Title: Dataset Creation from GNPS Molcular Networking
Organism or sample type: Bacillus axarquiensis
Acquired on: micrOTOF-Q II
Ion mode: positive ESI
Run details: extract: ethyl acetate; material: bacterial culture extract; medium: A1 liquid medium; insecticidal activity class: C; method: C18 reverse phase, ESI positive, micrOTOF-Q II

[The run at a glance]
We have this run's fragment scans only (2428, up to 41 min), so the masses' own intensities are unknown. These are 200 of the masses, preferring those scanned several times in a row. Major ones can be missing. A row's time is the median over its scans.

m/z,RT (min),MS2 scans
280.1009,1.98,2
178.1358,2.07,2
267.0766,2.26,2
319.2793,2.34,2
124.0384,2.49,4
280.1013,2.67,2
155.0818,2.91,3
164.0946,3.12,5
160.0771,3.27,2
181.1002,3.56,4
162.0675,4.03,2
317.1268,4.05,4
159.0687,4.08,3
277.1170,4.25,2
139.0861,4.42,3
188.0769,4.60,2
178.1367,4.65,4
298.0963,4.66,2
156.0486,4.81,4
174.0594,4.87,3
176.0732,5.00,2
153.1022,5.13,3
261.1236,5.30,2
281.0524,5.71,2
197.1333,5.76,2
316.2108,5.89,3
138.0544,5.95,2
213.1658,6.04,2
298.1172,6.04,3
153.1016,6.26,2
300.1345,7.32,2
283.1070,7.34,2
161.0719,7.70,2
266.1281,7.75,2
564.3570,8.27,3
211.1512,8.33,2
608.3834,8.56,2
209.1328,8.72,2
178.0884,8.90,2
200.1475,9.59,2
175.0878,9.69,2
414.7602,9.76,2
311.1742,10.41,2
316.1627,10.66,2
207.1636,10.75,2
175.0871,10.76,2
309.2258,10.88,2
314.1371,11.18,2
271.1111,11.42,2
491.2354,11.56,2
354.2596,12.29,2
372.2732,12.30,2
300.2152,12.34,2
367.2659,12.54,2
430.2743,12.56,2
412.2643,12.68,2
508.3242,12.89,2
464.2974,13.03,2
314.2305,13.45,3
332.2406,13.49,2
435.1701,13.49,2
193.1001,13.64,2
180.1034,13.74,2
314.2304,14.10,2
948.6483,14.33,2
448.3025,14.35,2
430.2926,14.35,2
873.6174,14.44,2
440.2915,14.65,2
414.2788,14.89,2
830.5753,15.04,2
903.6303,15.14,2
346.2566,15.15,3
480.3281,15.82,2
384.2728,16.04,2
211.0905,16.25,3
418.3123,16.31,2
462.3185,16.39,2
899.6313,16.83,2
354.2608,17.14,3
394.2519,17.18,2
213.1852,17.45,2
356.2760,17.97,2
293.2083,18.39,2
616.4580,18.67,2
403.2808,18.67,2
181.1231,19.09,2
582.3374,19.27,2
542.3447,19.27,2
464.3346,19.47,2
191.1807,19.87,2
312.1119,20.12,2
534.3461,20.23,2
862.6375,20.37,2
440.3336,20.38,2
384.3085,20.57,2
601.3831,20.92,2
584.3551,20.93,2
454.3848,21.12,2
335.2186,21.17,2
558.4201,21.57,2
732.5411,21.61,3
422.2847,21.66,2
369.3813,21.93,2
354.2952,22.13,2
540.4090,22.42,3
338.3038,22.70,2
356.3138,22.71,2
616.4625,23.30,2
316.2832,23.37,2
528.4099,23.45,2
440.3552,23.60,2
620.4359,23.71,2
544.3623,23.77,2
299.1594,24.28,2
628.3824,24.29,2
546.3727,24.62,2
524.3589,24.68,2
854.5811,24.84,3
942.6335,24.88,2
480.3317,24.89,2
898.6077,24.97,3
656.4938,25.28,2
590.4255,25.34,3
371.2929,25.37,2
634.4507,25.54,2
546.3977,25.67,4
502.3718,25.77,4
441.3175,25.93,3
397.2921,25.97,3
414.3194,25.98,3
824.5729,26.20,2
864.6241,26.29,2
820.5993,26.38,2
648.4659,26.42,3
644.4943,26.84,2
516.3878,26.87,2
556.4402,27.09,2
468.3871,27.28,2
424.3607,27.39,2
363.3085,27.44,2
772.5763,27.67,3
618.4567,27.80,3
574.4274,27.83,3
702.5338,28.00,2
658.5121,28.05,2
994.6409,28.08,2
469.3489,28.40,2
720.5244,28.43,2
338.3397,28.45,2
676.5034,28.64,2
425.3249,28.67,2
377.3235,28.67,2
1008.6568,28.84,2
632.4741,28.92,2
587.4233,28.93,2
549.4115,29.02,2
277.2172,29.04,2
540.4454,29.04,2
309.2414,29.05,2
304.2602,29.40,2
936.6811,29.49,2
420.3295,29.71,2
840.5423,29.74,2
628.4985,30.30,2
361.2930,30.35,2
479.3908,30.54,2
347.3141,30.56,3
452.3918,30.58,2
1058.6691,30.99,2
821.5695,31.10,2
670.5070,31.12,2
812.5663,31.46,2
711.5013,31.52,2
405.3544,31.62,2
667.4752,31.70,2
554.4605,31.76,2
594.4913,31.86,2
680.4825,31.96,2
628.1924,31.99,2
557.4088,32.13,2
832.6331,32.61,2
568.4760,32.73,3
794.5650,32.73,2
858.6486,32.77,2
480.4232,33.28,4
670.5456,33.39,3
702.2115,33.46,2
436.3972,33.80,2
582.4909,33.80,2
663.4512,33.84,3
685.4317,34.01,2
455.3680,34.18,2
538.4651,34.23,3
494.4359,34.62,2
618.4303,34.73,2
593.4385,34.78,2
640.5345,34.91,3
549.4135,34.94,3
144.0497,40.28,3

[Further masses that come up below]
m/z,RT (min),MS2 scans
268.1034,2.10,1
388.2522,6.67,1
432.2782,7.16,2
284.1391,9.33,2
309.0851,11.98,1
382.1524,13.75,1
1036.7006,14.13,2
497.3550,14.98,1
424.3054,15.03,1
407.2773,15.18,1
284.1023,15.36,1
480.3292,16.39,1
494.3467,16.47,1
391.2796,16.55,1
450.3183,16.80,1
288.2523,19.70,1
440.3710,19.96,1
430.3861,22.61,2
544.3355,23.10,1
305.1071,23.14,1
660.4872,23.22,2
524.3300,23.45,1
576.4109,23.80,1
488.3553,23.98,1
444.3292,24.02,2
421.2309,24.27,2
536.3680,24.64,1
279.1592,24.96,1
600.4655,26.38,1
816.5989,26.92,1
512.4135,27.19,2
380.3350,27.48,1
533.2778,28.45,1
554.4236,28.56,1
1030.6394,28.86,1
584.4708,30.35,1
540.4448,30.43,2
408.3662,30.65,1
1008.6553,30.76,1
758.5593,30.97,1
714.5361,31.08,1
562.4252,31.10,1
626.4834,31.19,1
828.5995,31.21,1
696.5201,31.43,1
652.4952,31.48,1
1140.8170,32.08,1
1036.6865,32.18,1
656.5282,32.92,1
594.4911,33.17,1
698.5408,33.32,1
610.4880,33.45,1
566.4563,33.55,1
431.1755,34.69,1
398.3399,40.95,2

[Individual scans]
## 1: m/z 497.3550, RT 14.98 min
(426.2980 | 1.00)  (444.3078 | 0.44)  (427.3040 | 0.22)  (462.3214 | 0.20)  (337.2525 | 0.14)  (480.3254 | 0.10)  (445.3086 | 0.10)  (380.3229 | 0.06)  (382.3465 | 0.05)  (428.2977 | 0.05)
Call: [M+NH4]+ of C27H45NO6; probably Ala-CA, CC(NC(=O)CCC(C)C1CCC2C3C(O)CC4CC(O)CCC4(C)C3CC(O)C12C)C(=O)O or a near isomer. Confidence 0.75.
Fragment ions: 337.2525 = C24H33O+; 426.2980 = C27H40NO3+; 428.2977 = C23H42NO6+ (C4H7N lost); 444.3078 = C27H42NO4+ (2 H2O + NH3 lost); 462.3214 = C27H44NO5+ (H2O + NH3 lost); 480.3254 = C27H46NO6+ (NH3 lost)

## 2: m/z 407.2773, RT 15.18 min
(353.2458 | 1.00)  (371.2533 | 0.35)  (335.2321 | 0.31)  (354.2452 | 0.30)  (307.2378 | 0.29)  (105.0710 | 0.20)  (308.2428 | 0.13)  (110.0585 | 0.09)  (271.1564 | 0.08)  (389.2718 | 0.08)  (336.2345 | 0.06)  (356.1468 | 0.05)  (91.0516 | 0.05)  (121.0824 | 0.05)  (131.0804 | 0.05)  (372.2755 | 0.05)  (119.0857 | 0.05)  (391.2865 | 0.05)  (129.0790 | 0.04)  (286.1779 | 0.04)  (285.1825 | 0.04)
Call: Tentatively 3-alpha-7-beta-12-keto, CC(CCC(=O)O)C1CCC2C3C(O)CC4CC(O)CCC4(C)C3CC(=O)C12C (C24H38O5, [M+H]+). Confidence 0.50. Likely class: Steroids and steroid derivatives.
Fragment ions: 105.0710 = C8H9+; 119.0857 = C9H11+; 307.2378 = C23H31+; 335.2321 = C24H31O+; 353.2458 = C24H33O2+ (3 H2O lost); 371.2533 = C24H35O3+ (2 H2O lost)
Possible structures for C24H38O5 [M+H]+ (probability): 50% 3-alpha-7-beta-12-keto, CC(CCC(=O)O)C1CCC2C3C(O)CC4CC(O)CCC4(C)C3CC(=O)C12C; 4% 3alpha,12beta-Dihydroxy-11-oxo-5beta-cholan-24-oic Acid, CC(CCC(=O)O)C1CCC2C3CCC4CC(O)CCC4(C)C3C(=O)C(O)C12C; 3% 3alpha,9alpha-Dihydroxy-11-oxo-5beta-cholan-24-oic Acid, CC(CCC(=O)O)C1CCC2C3CCC4CC(O)CCC4(C)C3(O)C(=O)CC12C; 3% CC(CCC(=O)O)C1CCC2C3C(O)C(=O)C4CC(O)CCC4(C)C3CCC12C; 40% not listed

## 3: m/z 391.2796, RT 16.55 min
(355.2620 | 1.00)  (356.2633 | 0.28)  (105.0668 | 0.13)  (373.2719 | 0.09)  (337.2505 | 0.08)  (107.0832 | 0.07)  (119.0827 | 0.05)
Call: [M+H-H2O]+ of C24H40O5; probably cholic acid, CC(CCC(=O)O)C1CCC2C3C(O)CC4CC(O)CCC4(C)C3CC(O)C12C or a near isomer. Confidence 0.75. Likely class: Steroids and steroid derivatives.
Fragment ions: 107.0832 = C8H11+; 337.2505 = C24H33O+ (3 H2O lost); 355.2620 = C24H35O2+ (2 H2O lost); 373.2719 = C24H37O3+ (H2O lost)

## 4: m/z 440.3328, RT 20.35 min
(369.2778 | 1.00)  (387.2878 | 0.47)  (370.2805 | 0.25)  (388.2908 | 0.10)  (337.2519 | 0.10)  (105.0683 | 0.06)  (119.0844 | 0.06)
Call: Level 3: C25H42O5 | [M+NH4]+ | Cholic Acid, Methyl Ester or isomer | C1CC2(C)C(CC1O)CC(O)C1C2CC(O)C2(C)C(C(C)CCC(=O)OC)CCC12.
Fragment ions: 337.2519 = C24H33O+; 369.2778 = C25H37O2+; 387.2878 = C25H39O3+ (2 H2O + NH3 lost)

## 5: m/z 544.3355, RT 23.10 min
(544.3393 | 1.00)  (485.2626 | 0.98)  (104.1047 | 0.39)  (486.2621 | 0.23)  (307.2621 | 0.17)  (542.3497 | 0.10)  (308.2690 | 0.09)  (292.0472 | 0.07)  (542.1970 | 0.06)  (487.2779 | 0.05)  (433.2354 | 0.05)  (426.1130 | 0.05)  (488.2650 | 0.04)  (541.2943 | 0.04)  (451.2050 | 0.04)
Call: Likely the lipid LPC 18:1 (C26H52NO7P, [M+Na]+). Confidence 0.75.
Fragment ions: 104.1047 = C5H14NO+; 485.2626 = C23H43NaO7P+ (C3H9N lost); 486.2621 = C22H42NNaO7P+ (C4H10 lost); 487.2779 = C23H45NaO7P+ (C3H7N lost); 544.3393 = C26H52NNaO7P+ (precursor)

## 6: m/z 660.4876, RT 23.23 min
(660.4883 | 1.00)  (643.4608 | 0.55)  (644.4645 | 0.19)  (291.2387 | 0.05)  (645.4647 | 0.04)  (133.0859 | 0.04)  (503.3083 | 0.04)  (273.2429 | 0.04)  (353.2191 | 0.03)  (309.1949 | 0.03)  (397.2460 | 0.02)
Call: [M+NH4]+ of C32H66O12; a weak lead is CCCCCCCCCCOCCOCCOCCOCCOCCOCCOCCOCCOCCOCCOCCO or something close to it. Confidence 0.56.
Fragment ions: 133.0859 = C6H13O3+; 273.2429 = C16H33O3+; 503.3083 = C22H47O12+; 643.4608 = C32H67O12+ (NH3 lost); 660.4883 = C32H70NO12+ (precursor)

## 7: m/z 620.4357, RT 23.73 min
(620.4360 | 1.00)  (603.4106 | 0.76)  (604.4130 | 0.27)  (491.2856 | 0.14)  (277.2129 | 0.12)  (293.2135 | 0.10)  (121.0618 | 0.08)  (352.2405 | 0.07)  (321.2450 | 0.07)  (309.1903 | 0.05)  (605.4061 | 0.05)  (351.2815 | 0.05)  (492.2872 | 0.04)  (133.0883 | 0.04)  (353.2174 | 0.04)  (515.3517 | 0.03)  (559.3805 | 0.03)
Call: [M+NH4]+ of C32H58O10; a weak lead is Igepal CA, CC(C)(C)CC(C)(C)c1ccc(OCCOCCOCCOCCOCCOCCOCCOCCOCCO)cc1 or something close to it. Confidence 0.52.
Fragment ions: 277.2129 = C18H29O2+; 309.1903 = C14H29O7+; 353.2174 = C16H33O8+; 491.2856 = C24H43O10+; 515.3517 = C28H51O8+; 559.3805 = C30H55O9+ (C2H7NO lost); 603.4106 = C32H59O10+ (NH3 lost); 620.4360 = C32H62NO10+ (precursor)
Possible structures for C32H58O10 [M+NH4]+ (probability): 50% Igepal CA, CC(C)(C)CC(C)(C)c1ccc(OCCOCCOCCOCCOCCOCCOCCOCCOCCO)cc1; 50% not listed

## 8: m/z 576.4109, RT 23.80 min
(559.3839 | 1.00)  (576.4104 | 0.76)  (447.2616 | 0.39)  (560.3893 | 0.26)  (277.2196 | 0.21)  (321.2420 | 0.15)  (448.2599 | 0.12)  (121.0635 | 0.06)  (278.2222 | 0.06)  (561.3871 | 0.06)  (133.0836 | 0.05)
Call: Tentatively Anapoe-X-114, CC(C)(C)CC(C)(C)c1ccc(OCCOCCOCCOCCOCCOCCOCCOCCO)cc1 (C30H54O9, [M+NH4]+). Confidence 0.62. Likely class: Benzene and substituted derivatives.
Fragment ions: 121.0635 = C8H9O+; 133.0836 = C6H13O3+; 447.2616 = C22H39O9+; 559.3839 = C30H55O9+ (NH3 lost); 576.4104 = C30H58NO9+ (precursor)
Possible structures for C30H54O9 [M+NH4]+ (probability): 62% Anapoe-X-114, CC(C)(C)CC(C)(C)c1ccc(OCCOCCOCCOCCOCCOCCOCCOCCO)cc1; 38% not listed

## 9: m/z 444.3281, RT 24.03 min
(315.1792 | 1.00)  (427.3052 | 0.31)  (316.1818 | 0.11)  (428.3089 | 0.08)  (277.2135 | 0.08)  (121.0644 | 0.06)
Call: [M+NH4]+ of C24H42O6, probably CC(C)(C)CC(C)(C)c1ccc(OCCOCCOCCOCCOCCO)cc1. Confidence 0.74.
Fragment ions: 121.0644 = C8H9O+; 315.1792 = C16H27O6+ from *c1ccc(OCCOCCOCCOCCOCCO)cc1; 427.3052 = C24H43O6+ (NH3 lost)
Possible structures for C24H42O6 [M+NH4]+ (probability): 74% CC(C)(C)CC(C)(C)c1ccc(OCCOCCOCCOCCOCCO)cc1; 26% not listed

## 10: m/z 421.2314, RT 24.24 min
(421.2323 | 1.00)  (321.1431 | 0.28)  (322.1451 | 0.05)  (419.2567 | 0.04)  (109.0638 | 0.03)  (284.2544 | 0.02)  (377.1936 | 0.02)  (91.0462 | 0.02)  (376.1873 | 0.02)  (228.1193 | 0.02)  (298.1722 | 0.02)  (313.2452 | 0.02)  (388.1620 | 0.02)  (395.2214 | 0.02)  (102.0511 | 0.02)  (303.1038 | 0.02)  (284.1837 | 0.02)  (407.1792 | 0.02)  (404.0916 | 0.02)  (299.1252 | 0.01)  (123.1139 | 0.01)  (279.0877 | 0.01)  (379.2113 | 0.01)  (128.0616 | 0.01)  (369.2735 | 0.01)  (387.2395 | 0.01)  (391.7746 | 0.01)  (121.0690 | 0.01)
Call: [M+Na]+ of C18H39O7P; probably Tri(butoxyethyl)phosphate, CCCCOCCOP(=O)(OCCOCCCC)OCCOCCCC or a near isomer. Confidence 0.86. Likely class: Organic phosphoric acids and derivatives. This ion alone may not settle the call.
Fragment ions: 109.0638 = C7H9O+; 299.1252 = C11H24O7P+; 321.1431 = C12H27NaO6P+; 421.2323 = C18H39NaO7P+ (precursor)

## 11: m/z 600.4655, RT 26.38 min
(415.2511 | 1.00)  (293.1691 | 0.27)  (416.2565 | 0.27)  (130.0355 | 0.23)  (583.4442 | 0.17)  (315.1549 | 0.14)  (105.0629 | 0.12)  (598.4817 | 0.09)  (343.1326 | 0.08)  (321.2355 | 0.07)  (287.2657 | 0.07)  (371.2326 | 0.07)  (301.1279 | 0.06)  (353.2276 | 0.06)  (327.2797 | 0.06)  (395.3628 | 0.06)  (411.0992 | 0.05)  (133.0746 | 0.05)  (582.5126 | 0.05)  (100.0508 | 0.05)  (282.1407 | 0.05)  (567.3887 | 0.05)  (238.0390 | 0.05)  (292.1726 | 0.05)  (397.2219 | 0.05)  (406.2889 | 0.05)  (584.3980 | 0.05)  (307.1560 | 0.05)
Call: [M+NH4]+ of C30H62O10; a weak lead is Polidocanol, CCCCCCCCCCCCOCCOCCOCCOCCOCCOCCOCCOCCOCCO or something close to it. Confidence 0.55. Likely class: Organooxygen compounds. This scan alone may not settle the call.
Fragment ions: 292.1726 = C13H26NO6+; 415.2511 = C18H39O10+; 583.4442 = C30H63O10+ (NH3 lost)
Possible structures for C30H62O10 [M+NH4]+ (probability): 24% Polidocanol, CCCCCCCCCCCCOCCOCCOCCOCCOCCOCCOCCOCCOCCO; 5% CCCCCCCCCCC(C)OCCOCCOCCOCCOCCOCCOCCOCCOCCO (in silico); 71% not listed

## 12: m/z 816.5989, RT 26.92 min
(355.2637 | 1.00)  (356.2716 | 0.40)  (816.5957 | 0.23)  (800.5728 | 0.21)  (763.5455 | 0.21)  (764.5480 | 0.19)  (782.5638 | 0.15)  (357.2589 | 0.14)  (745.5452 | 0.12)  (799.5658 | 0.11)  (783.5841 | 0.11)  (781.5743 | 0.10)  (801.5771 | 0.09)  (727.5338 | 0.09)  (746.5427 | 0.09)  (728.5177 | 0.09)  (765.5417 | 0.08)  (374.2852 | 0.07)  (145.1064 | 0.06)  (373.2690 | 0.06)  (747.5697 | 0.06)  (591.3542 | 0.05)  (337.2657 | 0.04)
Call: Tentatively CC(CCC(=O)OC1CCC2(C)C(C1)CC(O)C1C2CC(O)C2(C)C(C(C)CCC(=O)O)CCC12)C1CCC2C3C(O)CC4CC(O)CCC4(C)C3CC(O)C12C (C48H78O9, [M+NH4]+). This scan alone may not settle the call. Confidence 0.57.
Fragment ions: 355.2637 = C24H35O2+; 373.2690 = C24H37O3+; 591.3542 = C33H51O9+; 728.5177 = C47H70NO5+; 747.5697 = C45H79O8+ (C3H3NO lost); 763.5455 = C48H75O7+ (2 H2O + NH3 lost); 764.5480 = C47H74NO7+; 799.5658 = C48H79O9+ (NH3 lost); 816.5957 = C48H82NO9+ (precursor)
Possible structures for C48H78O9 [M+NH4]+ (probability): 57% CC(CCC(=O)OC1CCC2(C)C(C1)CC(O)C1C2CC(O)C2(C)C(C(C)CCC(=O)O)CCC12)C1CCC2C3C(O)CC4CC(O)CCC4(C)C3CC(O)C12C; 43% not listed

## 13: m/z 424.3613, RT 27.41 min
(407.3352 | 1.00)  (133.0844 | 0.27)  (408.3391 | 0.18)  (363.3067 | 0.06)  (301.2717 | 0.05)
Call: [M+NH4]+ of C22H46O6; a weak lead is Laureth-5, CCCCCCCCCCCCOCCOCCOCCOCCOCCO or something close to it. Confidence 0.67. Likely class: Organooxygen compounds.
Fragment ions: 363.3067 = C20H43O5+ (C2H7NO lost); 407.3352 = C22H47O6+ (NH3 lost)

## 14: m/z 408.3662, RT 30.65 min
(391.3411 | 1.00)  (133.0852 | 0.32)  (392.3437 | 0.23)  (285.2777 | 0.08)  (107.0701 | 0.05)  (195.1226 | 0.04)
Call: [M+NH4]+ of C22H46O5; a weak lead is 2-[2-[2-(2-tetradecoxyethoxy)ethoxy]ethoxy]ethanol, CCCCCCCCCCCCCCOCCOCCOCCOCCO or something close to it. Confidence 0.61. Likely class: Organooxygen compounds.
Fragment ions: 107.0701 = C4H11O3+; 195.1226 = C8H19O5+; 391.3411 = C22H47O5+ (NH3 lost)

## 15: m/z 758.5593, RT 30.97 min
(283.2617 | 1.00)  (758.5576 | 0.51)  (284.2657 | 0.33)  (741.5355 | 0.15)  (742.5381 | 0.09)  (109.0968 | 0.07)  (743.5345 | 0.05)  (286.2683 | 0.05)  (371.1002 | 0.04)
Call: [M+NH4]+ of C38H76O13; a weak lead is CCCCCCCCCCCCCCCC(=O)OCCOCCOCCOCCOCCOCCOCCOCCOCCOCCOCCO or something close to it. This scan alone may not settle the call. Confidence 0.63.
Fragment ions: 283.2617 = C18H35O2+; 741.5355 = C38H77O13+ (NH3 lost); 758.5576 = C38H80NO13+ (precursor)

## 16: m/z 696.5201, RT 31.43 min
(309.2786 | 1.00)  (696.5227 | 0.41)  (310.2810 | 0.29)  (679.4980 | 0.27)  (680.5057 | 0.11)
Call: [M+NH4]+ of C36H70O11; a weak lead is CCCCCCCCC=CCCCCCCCC(=O)OCCOCCOCCOCCOCCOCCOCCOCCOCCO or something close to it. Confidence 0.54.
Fragment ions: 309.2786 = C20H37O2+; 679.4980 = C36H71O11+ (NH3 lost); 696.5227 = C36H74NO11+ (precursor)

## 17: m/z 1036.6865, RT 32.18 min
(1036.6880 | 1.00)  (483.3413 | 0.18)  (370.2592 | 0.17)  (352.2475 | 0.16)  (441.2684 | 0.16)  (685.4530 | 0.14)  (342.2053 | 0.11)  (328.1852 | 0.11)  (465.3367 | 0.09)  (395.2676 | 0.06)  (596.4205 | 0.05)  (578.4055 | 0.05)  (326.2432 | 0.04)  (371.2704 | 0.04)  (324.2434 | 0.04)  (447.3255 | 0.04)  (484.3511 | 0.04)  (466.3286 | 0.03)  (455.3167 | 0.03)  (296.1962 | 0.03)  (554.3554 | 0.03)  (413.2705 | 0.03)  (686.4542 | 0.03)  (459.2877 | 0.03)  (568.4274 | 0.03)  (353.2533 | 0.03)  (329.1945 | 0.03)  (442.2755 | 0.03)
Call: [M+H]+ of C53H93N7O13; a weak lead is Pumilacidin B, CC(C)CCCCCCCCCC1CC(=O)NC(CCC(=O)O)C(=O)NC(CC(C)C)C(=O)NC(CC(C)C)C(=O)NC(CC(C)C)C(=O)NC(CC(=O)O)C(=O)NC(CC(C)C)C(=O)NC(C(C)C)C(=O)O1 or something close to it. Confidence 0.51.
Fragment ions: 324.2434 = C21H30N3+; 1036.6880 = C53H94N7O13+ (precursor)

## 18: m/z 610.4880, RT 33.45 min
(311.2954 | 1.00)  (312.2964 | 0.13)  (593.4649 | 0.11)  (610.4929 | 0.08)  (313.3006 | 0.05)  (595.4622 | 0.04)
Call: [M+NH4]+ of C32H64O9; a weak lead is CCCCCCCCCCCCCCCCCC(=O)OCCOCCOCCOCCOCCOCCOCCO or something close to it. Confidence 0.56.
Fragment ions: 311.2954 = C20H39O2+; 593.4649 = C32H65O9+ (NH3 lost); 610.4929 = C32H68NO9+ (precursor)

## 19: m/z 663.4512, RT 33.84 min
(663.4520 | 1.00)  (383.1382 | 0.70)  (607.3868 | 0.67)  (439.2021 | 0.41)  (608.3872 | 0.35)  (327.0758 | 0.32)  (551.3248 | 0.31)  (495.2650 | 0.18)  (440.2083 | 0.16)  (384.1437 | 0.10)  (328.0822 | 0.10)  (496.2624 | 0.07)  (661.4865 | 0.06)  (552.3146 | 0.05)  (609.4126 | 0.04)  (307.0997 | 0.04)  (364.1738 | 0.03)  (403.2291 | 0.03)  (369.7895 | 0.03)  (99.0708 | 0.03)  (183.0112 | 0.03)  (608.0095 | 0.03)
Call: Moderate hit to Tris(2,4-di-tert-butylphenyl)phosphate, CC(C)(C)c1ccc(OP(=O)(Oc2ccc(C(C)(C)C)cc2C(C)(C)C)Oc2ccc(C(C)(C)C)cc2C(C)(C)C)c(C(C)(C)C)c1; C42H63O4P as [M+H]+. The formula is firmer than the structure.
Fragment ions: 383.1382 = C22H24O4P+; 439.2021 = C26H32O4P+; 495.2650 = C30H40O4P+; 551.3248 = C34H48O4P+; 607.3868 = C38H56O4P+ (C4H8 lost); 663.4520 = C42H64O4P+ (precursor)

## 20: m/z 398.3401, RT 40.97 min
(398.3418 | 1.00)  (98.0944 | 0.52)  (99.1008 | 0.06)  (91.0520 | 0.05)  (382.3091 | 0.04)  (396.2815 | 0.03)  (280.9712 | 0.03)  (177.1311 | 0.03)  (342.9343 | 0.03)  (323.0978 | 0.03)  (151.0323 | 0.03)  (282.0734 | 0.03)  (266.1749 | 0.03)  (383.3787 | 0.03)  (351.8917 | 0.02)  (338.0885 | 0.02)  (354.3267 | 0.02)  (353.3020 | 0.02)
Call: Tentatively Solanidine, CC1CCC2C(C)C3C(CC4C5CC=C6CC(O)CCC6(C)C5CCC43C)N2C1 (C27H43NO, [M+H]+). Confidence 0.61. Likely class: Steroids and steroid derivatives.
Fragment ions: 91.0520 = C7H7+; 98.0944 = C6H12N+; 382.3091 = C26H40NO+ (CH4 lost); 398.3418 = C27H44NO+ (precursor)
Possible structures for C27H43NO [M+H]+ (probability): 61% Solanidine, CC1CCC2C(C)C3C(CC4C5CC=C6CC(O)CCC6(C)C5CCC43C)N2C1; 4% CC1CCC2C(C)C3C(CC4C5CCC6=CC(O)CCC6(C)C5CCC43C)N2C1; 35% not listed

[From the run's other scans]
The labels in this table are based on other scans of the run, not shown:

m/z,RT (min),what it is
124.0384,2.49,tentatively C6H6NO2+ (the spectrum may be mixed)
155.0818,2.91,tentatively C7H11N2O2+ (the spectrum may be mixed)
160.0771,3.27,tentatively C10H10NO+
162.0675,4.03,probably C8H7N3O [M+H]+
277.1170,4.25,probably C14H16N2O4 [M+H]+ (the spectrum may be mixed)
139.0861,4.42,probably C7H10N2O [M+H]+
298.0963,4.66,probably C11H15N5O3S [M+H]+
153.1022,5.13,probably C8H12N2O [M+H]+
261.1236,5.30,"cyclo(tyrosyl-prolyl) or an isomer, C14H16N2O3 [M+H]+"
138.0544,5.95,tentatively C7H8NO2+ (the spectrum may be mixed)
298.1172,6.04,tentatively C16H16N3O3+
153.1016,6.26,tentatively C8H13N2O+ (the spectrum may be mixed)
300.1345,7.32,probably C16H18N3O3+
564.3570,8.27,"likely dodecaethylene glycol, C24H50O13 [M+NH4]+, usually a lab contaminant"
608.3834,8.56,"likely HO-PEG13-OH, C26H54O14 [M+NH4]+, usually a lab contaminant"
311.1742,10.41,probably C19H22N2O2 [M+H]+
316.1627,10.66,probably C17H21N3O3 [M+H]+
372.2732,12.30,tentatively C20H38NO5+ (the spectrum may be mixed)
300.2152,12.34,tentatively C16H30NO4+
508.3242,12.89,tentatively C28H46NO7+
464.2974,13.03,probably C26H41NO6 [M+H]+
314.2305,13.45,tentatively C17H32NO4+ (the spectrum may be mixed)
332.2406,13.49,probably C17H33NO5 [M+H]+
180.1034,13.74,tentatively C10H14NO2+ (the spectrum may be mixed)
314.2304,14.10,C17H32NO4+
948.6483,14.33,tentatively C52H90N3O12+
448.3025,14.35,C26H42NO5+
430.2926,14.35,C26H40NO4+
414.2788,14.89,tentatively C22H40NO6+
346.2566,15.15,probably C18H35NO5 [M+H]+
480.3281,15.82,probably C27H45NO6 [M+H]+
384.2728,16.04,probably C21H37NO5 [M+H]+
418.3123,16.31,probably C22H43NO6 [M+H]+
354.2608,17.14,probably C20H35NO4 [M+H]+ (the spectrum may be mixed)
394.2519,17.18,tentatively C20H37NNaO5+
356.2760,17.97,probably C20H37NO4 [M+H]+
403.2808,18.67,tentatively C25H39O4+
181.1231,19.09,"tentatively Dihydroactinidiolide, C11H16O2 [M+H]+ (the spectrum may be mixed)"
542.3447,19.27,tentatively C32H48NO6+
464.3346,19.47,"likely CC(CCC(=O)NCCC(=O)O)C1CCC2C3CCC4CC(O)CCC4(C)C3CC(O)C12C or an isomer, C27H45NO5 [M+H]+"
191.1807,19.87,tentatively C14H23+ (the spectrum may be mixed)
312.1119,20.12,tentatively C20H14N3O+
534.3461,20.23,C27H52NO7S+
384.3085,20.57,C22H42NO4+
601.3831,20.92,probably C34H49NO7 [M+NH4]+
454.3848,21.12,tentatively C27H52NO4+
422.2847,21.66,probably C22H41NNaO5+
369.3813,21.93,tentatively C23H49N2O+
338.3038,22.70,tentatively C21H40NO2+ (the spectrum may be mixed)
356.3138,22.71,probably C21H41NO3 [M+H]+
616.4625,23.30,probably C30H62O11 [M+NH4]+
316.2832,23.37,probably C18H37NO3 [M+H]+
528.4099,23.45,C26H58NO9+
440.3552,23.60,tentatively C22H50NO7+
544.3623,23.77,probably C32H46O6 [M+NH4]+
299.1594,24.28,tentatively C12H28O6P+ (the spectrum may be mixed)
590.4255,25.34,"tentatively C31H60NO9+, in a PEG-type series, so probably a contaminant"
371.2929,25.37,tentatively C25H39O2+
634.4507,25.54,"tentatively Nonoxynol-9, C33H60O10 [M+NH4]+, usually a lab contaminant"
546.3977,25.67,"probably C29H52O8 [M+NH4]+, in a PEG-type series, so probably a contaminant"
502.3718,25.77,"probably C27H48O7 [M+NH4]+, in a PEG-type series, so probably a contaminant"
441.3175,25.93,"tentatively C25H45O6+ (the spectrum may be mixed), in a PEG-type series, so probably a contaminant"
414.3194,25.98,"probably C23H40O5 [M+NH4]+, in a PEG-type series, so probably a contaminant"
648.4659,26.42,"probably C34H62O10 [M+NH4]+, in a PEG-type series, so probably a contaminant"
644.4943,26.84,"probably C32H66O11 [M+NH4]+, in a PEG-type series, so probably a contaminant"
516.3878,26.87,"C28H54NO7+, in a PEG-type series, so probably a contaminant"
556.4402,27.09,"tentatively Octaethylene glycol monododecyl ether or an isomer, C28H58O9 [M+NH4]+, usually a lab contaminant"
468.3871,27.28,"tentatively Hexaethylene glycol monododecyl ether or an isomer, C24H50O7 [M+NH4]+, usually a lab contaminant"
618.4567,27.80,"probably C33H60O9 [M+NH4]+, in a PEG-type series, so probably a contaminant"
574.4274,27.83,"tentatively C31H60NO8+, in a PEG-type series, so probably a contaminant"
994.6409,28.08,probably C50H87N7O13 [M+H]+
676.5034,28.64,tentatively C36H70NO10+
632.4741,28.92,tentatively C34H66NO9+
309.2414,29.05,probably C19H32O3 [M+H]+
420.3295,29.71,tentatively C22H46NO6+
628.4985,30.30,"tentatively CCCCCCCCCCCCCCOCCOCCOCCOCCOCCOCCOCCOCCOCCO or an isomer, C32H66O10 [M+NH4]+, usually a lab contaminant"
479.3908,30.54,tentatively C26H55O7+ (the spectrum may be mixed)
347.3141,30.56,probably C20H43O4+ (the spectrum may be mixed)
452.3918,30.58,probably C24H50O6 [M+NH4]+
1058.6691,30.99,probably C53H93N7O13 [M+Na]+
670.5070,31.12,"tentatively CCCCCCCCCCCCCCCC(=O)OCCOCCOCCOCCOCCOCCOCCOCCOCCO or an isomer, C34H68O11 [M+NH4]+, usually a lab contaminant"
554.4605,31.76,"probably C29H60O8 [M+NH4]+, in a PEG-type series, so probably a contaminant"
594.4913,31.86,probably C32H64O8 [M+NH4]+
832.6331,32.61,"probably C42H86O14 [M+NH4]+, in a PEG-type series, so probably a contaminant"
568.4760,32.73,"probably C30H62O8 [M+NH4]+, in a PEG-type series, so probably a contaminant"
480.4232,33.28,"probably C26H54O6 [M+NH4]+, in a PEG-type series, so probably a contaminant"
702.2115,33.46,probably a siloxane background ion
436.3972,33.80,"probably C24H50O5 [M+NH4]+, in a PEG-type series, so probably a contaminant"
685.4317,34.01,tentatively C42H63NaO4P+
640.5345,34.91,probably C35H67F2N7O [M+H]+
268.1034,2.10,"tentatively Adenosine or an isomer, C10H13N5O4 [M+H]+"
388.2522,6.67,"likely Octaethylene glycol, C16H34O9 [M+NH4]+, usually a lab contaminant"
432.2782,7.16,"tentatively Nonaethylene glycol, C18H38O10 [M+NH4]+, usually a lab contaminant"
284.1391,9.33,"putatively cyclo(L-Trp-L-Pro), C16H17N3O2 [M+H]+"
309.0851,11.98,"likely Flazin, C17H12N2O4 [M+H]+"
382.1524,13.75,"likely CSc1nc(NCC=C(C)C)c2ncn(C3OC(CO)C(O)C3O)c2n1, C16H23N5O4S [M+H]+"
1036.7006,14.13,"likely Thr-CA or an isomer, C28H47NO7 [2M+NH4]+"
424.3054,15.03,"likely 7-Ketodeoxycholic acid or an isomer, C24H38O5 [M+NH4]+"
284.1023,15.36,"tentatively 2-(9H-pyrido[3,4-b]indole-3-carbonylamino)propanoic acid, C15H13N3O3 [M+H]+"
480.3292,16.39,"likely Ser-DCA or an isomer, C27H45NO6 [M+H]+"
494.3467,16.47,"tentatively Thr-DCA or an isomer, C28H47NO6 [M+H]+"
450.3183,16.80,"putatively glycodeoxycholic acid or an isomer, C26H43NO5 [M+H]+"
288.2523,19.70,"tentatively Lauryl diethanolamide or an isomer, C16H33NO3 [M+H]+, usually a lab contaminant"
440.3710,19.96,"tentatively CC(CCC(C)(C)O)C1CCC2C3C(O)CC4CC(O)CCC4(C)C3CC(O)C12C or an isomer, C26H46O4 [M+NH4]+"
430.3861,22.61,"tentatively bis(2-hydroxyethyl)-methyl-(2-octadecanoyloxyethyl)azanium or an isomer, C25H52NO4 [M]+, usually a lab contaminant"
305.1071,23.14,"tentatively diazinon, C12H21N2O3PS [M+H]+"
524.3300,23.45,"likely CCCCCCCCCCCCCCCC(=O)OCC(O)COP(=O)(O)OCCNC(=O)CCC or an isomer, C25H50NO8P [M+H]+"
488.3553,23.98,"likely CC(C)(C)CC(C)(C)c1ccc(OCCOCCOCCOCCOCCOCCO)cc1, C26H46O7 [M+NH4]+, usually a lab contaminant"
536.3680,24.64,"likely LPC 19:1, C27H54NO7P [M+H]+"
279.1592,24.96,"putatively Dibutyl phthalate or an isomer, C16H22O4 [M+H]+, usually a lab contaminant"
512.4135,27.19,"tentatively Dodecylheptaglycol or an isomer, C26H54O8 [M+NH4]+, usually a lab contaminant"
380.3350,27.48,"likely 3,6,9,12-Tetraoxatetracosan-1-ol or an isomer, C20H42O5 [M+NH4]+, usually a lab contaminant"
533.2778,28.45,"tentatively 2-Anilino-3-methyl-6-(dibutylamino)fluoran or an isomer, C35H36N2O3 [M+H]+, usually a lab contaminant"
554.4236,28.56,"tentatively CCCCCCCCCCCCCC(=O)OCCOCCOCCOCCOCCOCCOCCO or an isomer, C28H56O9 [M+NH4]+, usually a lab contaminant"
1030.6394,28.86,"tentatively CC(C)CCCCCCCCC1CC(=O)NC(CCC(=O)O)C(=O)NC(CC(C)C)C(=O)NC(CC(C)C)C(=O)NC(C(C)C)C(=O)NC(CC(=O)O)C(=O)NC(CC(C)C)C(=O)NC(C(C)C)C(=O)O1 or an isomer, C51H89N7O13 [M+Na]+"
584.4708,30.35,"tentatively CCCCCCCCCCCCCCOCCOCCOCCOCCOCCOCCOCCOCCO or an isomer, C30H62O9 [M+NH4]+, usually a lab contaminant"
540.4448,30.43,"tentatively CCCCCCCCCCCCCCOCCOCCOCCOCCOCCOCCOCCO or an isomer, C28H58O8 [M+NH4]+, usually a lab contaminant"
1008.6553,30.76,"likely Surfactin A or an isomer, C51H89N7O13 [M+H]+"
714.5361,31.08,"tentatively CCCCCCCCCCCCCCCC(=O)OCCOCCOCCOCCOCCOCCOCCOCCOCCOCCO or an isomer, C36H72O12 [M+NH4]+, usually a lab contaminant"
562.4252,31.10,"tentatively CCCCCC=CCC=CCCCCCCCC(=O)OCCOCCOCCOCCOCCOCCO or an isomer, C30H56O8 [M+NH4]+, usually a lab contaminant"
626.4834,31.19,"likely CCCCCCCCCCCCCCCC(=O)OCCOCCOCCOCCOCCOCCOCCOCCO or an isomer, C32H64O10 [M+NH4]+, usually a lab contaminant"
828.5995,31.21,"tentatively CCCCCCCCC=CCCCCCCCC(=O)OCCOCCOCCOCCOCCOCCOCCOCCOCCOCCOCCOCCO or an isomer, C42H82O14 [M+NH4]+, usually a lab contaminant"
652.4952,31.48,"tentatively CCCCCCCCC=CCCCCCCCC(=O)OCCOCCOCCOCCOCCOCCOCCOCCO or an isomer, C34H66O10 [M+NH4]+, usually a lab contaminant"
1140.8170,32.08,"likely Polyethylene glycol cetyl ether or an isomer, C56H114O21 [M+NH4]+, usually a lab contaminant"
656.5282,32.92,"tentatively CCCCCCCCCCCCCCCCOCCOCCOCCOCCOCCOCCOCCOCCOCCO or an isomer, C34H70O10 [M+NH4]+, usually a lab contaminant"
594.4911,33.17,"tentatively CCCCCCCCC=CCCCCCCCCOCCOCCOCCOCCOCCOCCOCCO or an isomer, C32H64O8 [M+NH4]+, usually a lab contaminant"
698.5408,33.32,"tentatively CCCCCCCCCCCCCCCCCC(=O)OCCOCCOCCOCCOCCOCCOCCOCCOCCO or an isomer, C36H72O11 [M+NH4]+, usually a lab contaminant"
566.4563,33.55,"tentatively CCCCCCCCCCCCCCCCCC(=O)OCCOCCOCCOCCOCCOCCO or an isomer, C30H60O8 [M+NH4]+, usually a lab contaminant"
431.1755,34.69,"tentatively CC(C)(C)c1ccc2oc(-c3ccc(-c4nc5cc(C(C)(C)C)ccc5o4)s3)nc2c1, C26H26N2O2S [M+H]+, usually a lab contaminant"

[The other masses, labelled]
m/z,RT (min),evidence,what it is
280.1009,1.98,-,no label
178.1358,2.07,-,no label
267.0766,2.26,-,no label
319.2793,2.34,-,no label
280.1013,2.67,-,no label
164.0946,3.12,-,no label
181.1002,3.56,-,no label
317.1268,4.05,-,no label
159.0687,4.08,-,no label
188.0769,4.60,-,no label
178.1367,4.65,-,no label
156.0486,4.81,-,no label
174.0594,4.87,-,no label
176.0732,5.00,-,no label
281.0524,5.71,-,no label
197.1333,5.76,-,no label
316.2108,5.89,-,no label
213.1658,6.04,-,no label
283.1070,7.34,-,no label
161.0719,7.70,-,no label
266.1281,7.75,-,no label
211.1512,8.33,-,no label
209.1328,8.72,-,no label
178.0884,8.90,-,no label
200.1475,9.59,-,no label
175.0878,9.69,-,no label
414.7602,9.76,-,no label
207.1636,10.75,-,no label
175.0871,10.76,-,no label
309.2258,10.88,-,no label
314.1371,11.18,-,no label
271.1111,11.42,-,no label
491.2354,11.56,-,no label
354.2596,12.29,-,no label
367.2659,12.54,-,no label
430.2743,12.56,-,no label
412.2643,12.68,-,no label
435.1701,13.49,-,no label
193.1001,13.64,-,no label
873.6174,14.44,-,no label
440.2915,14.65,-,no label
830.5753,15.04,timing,probably [2M+NH4]+ of the molecule that gives 424.3054 (likely 7-Ketodeoxycholic acid or an isomer)
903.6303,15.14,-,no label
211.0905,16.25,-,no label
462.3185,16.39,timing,probably [M+H-H2O]+ of the molecule that gives 480.3292 (likely Ser-DCA or an isomer)
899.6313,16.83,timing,probably [2M+H]+ of the molecule that gives 450.3183 (putatively glycodeoxycholic acid or an isomer)
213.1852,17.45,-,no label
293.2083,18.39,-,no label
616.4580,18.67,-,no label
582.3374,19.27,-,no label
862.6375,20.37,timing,"probably [2M+NH4]+ of the molecule that gives 440.3336 (tentatively Cholic Acid, Methyl Ester or an isomer)"
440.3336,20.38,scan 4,"tentatively Cholic Acid, Methyl Ester or an isomer, C25H42O5 [M+NH4]+"
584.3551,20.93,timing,probably [M+H]+ of the molecule that gives 601.3831 (C34H49NO7)
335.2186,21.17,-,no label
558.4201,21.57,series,"likely a PEG-type polymer or detergent, in a series 44.026 Da apart in neutral mass"
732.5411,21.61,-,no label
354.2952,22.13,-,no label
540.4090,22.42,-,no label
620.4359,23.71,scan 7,"tentatively Igepal CA or an isomer, C32H58O10 [M+NH4]+, usually a lab contaminant"
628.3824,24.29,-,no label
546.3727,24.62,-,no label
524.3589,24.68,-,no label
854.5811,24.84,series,"likely a PEG-type polymer or detergent, in a series 44.026 Da apart in neutral mass"
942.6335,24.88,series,"likely a PEG-type polymer or detergent, in a series 44.026 Da apart in neutral mass"
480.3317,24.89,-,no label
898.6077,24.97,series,"likely a PEG-type polymer or detergent, in a series 44.026 Da apart in neutral mass"
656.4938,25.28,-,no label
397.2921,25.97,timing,"probably [M+H]+ of the molecule that gives 414.3194 (C23H40O5), in a PEG-type series, so probably a contaminant"
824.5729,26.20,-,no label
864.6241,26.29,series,"likely a PEG-type polymer or detergent, in a series 44.026 Da apart in neutral mass"
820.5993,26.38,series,"likely a PEG-type polymer or detergent, in a series 44.026 Da apart in neutral mass"
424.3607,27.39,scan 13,"tentatively Laureth-5 or an isomer, C22H46O6 [M+NH4]+, usually a lab contaminant"
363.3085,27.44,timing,"probably [M+H]+ of the molecule that gives 380.3350 (likely 3,6,9,12-Tetraoxatetracosan-1-ol or an isomer), usually a lab contaminant"
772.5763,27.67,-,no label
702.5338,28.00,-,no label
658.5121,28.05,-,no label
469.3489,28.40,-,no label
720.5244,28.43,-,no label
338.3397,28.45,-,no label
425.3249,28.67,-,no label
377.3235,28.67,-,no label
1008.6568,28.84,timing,probably [M+H]+ of the molecule that gives 1030.6394 (C51H89N7O13)
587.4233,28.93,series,"likely a PEG-type polymer or detergent, in a series 44.026 Da apart in neutral mass"
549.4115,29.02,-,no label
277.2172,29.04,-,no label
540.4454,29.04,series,"likely a PEG-type polymer or detergent, in a series 44.026 Da apart in neutral mass"
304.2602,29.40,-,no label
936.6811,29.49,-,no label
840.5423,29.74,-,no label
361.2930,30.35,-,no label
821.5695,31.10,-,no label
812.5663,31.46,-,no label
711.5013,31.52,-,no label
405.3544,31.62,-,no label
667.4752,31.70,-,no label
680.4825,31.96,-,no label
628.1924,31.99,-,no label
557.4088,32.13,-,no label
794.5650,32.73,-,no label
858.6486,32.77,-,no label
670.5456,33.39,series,"likely a PEG-type polymer or detergent, in a series 44.026 Da apart in neutral mass"
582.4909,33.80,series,"likely a PEG-type polymer or detergent, in a series 44.026 Da apart in neutral mass"
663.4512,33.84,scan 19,"tentatively Tris(2,4-di-tert-butylphenyl)phosphate or an isomer, C42H63O4P [M+H]+, usually a lab contaminant"
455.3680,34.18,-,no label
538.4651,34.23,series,"likely a PEG-type polymer or detergent, in a series 44.026 Da apart in neutral mass"
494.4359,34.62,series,"likely a PEG-type polymer or detergent, in a series 44.026 Da apart in neutral mass"
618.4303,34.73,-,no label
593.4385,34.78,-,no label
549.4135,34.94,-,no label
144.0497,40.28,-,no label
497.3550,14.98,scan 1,"likely Ala-CA or an isomer, C27H45NO6 [M+NH4]+"
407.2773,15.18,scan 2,"tentatively 3-alpha-7-beta-12-keto, C24H38O5 [M+H]+"
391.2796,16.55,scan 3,"likely cholic acid or an isomer, C24H40O5 [M+H-H2O]+"
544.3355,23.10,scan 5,"likely LPC 18:1, C26H52NO7P [M+Na]+"
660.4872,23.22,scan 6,"tentatively CCCCCCCCCCOCCOCCOCCOCCOCCOCCOCCOCCOCCOCCOCCO or an isomer, C32H66O12 [M+NH4]+, usually a lab contaminant"
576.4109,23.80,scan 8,"tentatively Anapoe-X-114, C30H54O9 [M+NH4]+, usually a lab contaminant"
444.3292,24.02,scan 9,"likely CC(C)(C)CC(C)(C)c1ccc(OCCOCCOCCOCCOCCO)cc1, C24H42O6 [M+NH4]+, usually a lab contaminant"
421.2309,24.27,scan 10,"likely Tri(butoxyethyl)phosphate or an isomer, C18H39O7P [M+Na]+, usually a lab contaminant"
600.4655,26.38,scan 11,"tentatively Polidocanol or an isomer, C30H62O10 [M+NH4]+, usually a lab contaminant"
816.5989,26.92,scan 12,"tentatively CC(CCC(=O)OC1CCC2(C)C(C1)CC(O)C1C2CC(O)C2(C)C(C(C)CCC(=O)O)CCC12)C1CCC2C3C(O)CC4CC(O)CCC4(C)C3CC(O)C12C, C48H78O9 [M+NH4]+"
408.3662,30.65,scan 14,"tentatively 2-[2-[2-(2-tetradecoxyethoxy)ethoxy]ethoxy]ethanol or an isomer, C22H46O5 [M+NH4]+, usually a lab contaminant"
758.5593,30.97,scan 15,"tentatively CCCCCCCCCCCCCCCC(=O)OCCOCCOCCOCCOCCOCCOCCOCCOCCOCCOCCO or an isomer, C38H76O13 [M+NH4]+, usually a lab contaminant"
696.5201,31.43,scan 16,"tentatively CCCCCCCCC=CCCCCCCCC(=O)OCCOCCOCCOCCOCCOCCOCCOCCOCCO or an isomer, C36H70O11 [M+NH4]+, usually a lab contaminant"
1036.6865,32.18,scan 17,"tentatively Pumilacidin B or an isomer, C53H93N7O13 [M+H]+"
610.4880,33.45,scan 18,"tentatively CCCCCCCCCCCCCCCCCC(=O)OCCOCCOCCOCCOCCOCCOCCO or an isomer, C32H64O9 [M+NH4]+, usually a lab contaminant"
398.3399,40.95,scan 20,"tentatively Solanidine, C27H43NO [M+H]+"

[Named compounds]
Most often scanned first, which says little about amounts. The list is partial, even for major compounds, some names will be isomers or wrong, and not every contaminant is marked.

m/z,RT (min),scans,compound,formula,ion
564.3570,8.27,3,"likely dodecaethylene glycol, usually a lab contaminant",C24H50O13,[M+NH4]+
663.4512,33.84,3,"tentatively Tris(2,4-di-tert-butylphenyl)phosphate or an isomer, usually a lab contaminant",C42H63O4P,[M+H]+
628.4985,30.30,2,"tentatively CCCCCCCCCCCCCCOCCOCCOCCOCCOCCOCCOCCOCCOCCO or an isomer, usually a lab contaminant",C32H66O10,[M+NH4]+
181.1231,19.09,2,tentatively Dihydroactinidiolide (the spectrum may be mixed),C11H16O2,[M+H]+
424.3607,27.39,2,"tentatively Laureth-5 or an isomer, usually a lab contaminant",C22H46O6,[M+NH4]+
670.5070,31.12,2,"tentatively CCCCCCCCCCCCCCCC(=O)OCCOCCOCCOCCOCCOCCOCCOCCOCCO or an isomer, usually a lab contaminant",C34H68O11,[M+NH4]+
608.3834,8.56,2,"likely HO-PEG13-OH, usually a lab contaminant",C26H54O14,[M+NH4]+
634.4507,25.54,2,"tentatively Nonoxynol-9, usually a lab contaminant",C33H60O10,[M+NH4]+
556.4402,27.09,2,"tentatively Octaethylene glycol monododecyl ether or an isomer, usually a lab contaminant",C28H58O9,[M+NH4]+
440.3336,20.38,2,"tentatively Cholic Acid, Methyl Ester or an isomer",C25H42O5,[M+NH4]+
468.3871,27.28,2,"tentatively Hexaethylene glycol monododecyl ether or an isomer, usually a lab contaminant",C24H50O7,[M+NH4]+
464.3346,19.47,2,likely CC(CCC(=O)NCCC(=O)O)C1CCC2C3CCC4CC(O)CCC4(C)C3CC(O)C12C or an isomer,C27H45NO5,[M+H]+
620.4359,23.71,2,"tentatively Igepal CA or an isomer, usually a lab contaminant",C32H58O10,[M+NH4]+
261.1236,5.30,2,cyclo(tyrosyl-prolyl) or an isomer,C14H16N2O3,[M+H]+
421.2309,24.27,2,"likely Tri(butoxyethyl)phosphate or an isomer, usually a lab contaminant",C18H39O7P,[M+Na]+
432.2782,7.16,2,"tentatively Nonaethylene glycol, usually a lab contaminant",C18H38O10,[M+NH4]+
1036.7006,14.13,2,likely Thr-CA or an isomer,C28H47NO7,[2M+NH4]+
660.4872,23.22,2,"tentatively CCCCCCCCCCOCCOCCOCCOCCOCCOCCOCCOCCOCCOCCOCCO or an isomer, usually a lab contaminant",C32H66O12,[M+NH4]+
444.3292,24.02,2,"likely CC(C)(C)CC(C)(C)c1ccc(OCCOCCOCCOCCOCCO)cc1, usually a lab contaminant",C24H42O6,[M+NH4]+
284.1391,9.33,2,putatively cyclo(L-Trp-L-Pro),C16H17N3O2,[M+H]+
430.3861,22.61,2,"tentatively bis(2-hydroxyethyl)-methyl-(2-octadecanoyloxyethyl)azanium or an isomer, usually a lab contaminant",C25H52NO4,[M]+
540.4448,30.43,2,"tentatively CCCCCCCCCCCCCCOCCOCCOCCOCCOCCOCCOCCO or an isomer, usually a lab contaminant",C28H58O8,[M+NH4]+
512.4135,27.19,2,"tentatively Dodecylheptaglycol or an isomer, usually a lab contaminant",C26H54O8,[M+NH4]+
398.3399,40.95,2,tentatively Solanidine,C27H43NO,[M+H]+
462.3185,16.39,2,likely Ser-DCA or an isomer,C27H45NO6,probably [M+H-H2O]+
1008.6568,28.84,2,tentatively CC(C)CCCCCCCCC1CC(=O)NC(CCC(=O)O)C(=O)NC(CC(C)C)C(=O)NC(CC(C)C)C(=O)NC(C(C)C)C(=O)NC(CC(=O)O)C(=O)NC(CC(C)C)C(=O)NC(C(C)C)C(=O)O1 or an isomer,C51H89N7O13,probably [M+H]+
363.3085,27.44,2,"likely 3,6,9,12-Tetraoxatetracosan-1-ol or an isomer, usually a lab contaminant",C20H42O5,probably [M+H]+
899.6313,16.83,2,putatively glycodeoxycholic acid or an isomer,C26H43NO5,probably [2M+H]+
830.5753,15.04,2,likely 7-Ketodeoxycholic acid or an isomer,C24H38O5,probably [2M+NH4]+
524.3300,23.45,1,likely CCCCCCCCCCCCCCCC(=O)OCC(O)COP(=O)(O)OCCNC(=O)CCC or an isomer,C25H50NO8P,[M+H]+
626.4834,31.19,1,"likely CCCCCCCCCCCCCCCC(=O)OCCOCCOCCOCCOCCOCCOCCOCCO or an isomer, usually a lab contaminant",C32H64O10,[M+NH4]+
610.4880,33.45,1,"tentatively CCCCCCCCCCCCCCCCCC(=O)OCCOCCOCCOCCOCCOCCOCCO or an isomer, usually a lab contaminant",C32H64O9,[M+NH4]+
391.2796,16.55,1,likely cholic acid or an isomer,C24H40O5,[M+H-H2O]+
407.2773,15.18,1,tentatively 3-alpha-7-beta-12-keto,C24H38O5,[M+H]+
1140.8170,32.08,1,"likely Polyethylene glycol cetyl ether or an isomer, usually a lab contaminant",C56H114O21,[M+NH4]+
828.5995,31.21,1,"tentatively CCCCCCCCC=CCCCCCCCC(=O)OCCOCCOCCOCCOCCOCCOCCOCCOCCOCCOCCOCCO or an isomer, usually a lab contaminant",C42H82O14,[M+NH4]+
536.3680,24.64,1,likely LPC 19:1,C27H54NO7P,[M+H]+
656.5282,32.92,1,"tentatively CCCCCCCCCCCCCCCCOCCOCCOCCOCCOCCOCCOCCOCCOCCO or an isomer, usually a lab contaminant",C34H70O10,[M+NH4]+
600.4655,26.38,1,"tentatively Polidocanol or an isomer, usually a lab contaminant",C30H62O10,[M+NH4]+
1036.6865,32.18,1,tentatively Pumilacidin B or an isomer,C53H93N7O13,[M+H]+
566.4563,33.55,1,"tentatively CCCCCCCCCCCCCCCCCC(=O)OCCOCCOCCOCCOCCOCCO or an isomer, usually a lab contaminant",C30H60O8,[M+NH4]+
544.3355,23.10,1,likely LPC 18:1,C26H52NO7P,[M+Na]+
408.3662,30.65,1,"tentatively 2-[2-[2-(2-tetradecoxyethoxy)ethoxy]ethoxy]ethanol or an isomer, usually a lab contaminant",C22H46O5,[M+NH4]+
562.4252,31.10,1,"tentatively CCCCCC=CCC=CCCCCCCCC(=O)OCCOCCOCCOCCOCCOCCO or an isomer, usually a lab contaminant",C30H56O8,[M+NH4]+
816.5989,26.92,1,tentatively CC(CCC(=O)OC1CCC2(C)C(C1)CC(O)C1C2CC(O)C2(C)C(C(C)CCC(=O)O)CCC12)C1CCC2C3C(O)CC4CC(O)CCC4(C)C3CC(O)C12C,C48H78O9,[M+NH4]+
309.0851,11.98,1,likely Flazin,C17H12N2O4,[M+H]+
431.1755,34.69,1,"tentatively CC(C)(C)c1ccc2oc(-c3ccc(-c4nc5cc(C(C)(C)C)ccc5o4)s3)nc2c1, usually a lab contaminant",C26H26N2O2S,[M+H]+
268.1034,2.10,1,tentatively Adenosine or an isomer,C10H13N5O4,[M+H]+
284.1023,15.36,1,"tentatively 2-(9H-pyrido[3,4-b]indole-3-carbonylamino)propanoic acid",C15H13N3O3,[M+H]+
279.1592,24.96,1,"putatively Dibutyl phthalate or an isomer, usually a lab contaminant",C16H22O4,[M+H]+
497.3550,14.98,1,likely Ala-CA or an isomer,C27H45NO6,[M+NH4]+
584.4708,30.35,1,"tentatively CCCCCCCCCCCCCCOCCOCCOCCOCCOCCOCCOCCOCCO or an isomer, usually a lab contaminant",C30H62O9,[M+NH4]+
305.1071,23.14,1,tentatively diazinon,C12H21N2O3PS,[M+H]+
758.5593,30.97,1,"tentatively CCCCCCCCCCCCCCCC(=O)OCCOCCOCCOCCOCCOCCOCCOCCOCCOCCOCCO or an isomer, usually a lab contaminant",C38H76O13,[M+NH4]+
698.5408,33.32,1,"tentatively CCCCCCCCCCCCCCCCCC(=O)OCCOCCOCCOCCOCCOCCOCCOCCOCCO or an isomer, usually a lab contaminant",C36H72O11,[M+NH4]+
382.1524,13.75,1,likely CSc1nc(NCC=C(C)C)c2ncn(C3OC(CO)C(O)C3O)c2n1,C16H23N5O4S,[M+H]+
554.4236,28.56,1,"tentatively CCCCCCCCCCCCCC(=O)OCCOCCOCCOCCOCCOCCOCCO or an isomer, usually a lab contaminant",C28H56O9,[M+NH4]+
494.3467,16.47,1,tentatively Thr-DCA or an isomer,C28H47NO6,[M+H]+
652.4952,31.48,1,"tentatively CCCCCCCCC=CCCCCCCCC(=O)OCCOCCOCCOCCOCCOCCOCCOCCO or an isomer, usually a lab contaminant",C34H66O10,[M+NH4]+
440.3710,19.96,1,tentatively CC(CCC(C)(C)O)C1CCC2C3C(O)CC4CC(O)CCC4(C)C3CC(O)C12C or an isomer,C26H46O4,[M+NH4]+
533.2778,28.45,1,"tentatively 2-Anilino-3-methyl-6-(dibutylamino)fluoran or an isomer, usually a lab contaminant",C35H36N2O3,[M+H]+
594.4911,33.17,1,"tentatively CCCCCCCCC=CCCCCCCCCOCCOCCOCCOCCOCCOCCOCCO or an isomer, usually a lab contaminant",C32H64O8,[M+NH4]+
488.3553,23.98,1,"likely CC(C)(C)CC(C)(C)c1ccc(OCCOCCOCCOCCOCCOCCO)cc1, usually a lab contaminant",C26H46O7,[M+NH4]+
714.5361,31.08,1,"tentatively CCCCCCCCCCCCCCCC(=O)OCCOCCOCCOCCOCCOCCOCCOCCOCCOCCO or an isomer, usually a lab contaminant",C36H72O12,[M+NH4]+
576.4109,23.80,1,"tentatively Anapoe-X-114, usually a lab contaminant",C30H54O9,[M+NH4]+
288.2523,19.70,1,"tentatively Lauryl diethanolamide or an isomer, usually a lab contaminant",C16H33NO3,[M+H]+
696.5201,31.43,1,"tentatively CCCCCCCCC=CCCCCCCCC(=O)OCCOCCOCCOCCOCCOCCOCCOCCOCCO or an isomer, usually a lab contaminant",C36H70O11,[M+NH4]+
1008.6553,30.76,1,likely Surfactin A or an isomer,C51H89N7O13,[M+H]+
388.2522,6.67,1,"likely Octaethylene glycol, usually a lab contaminant",C16H34O9,[M+NH4]+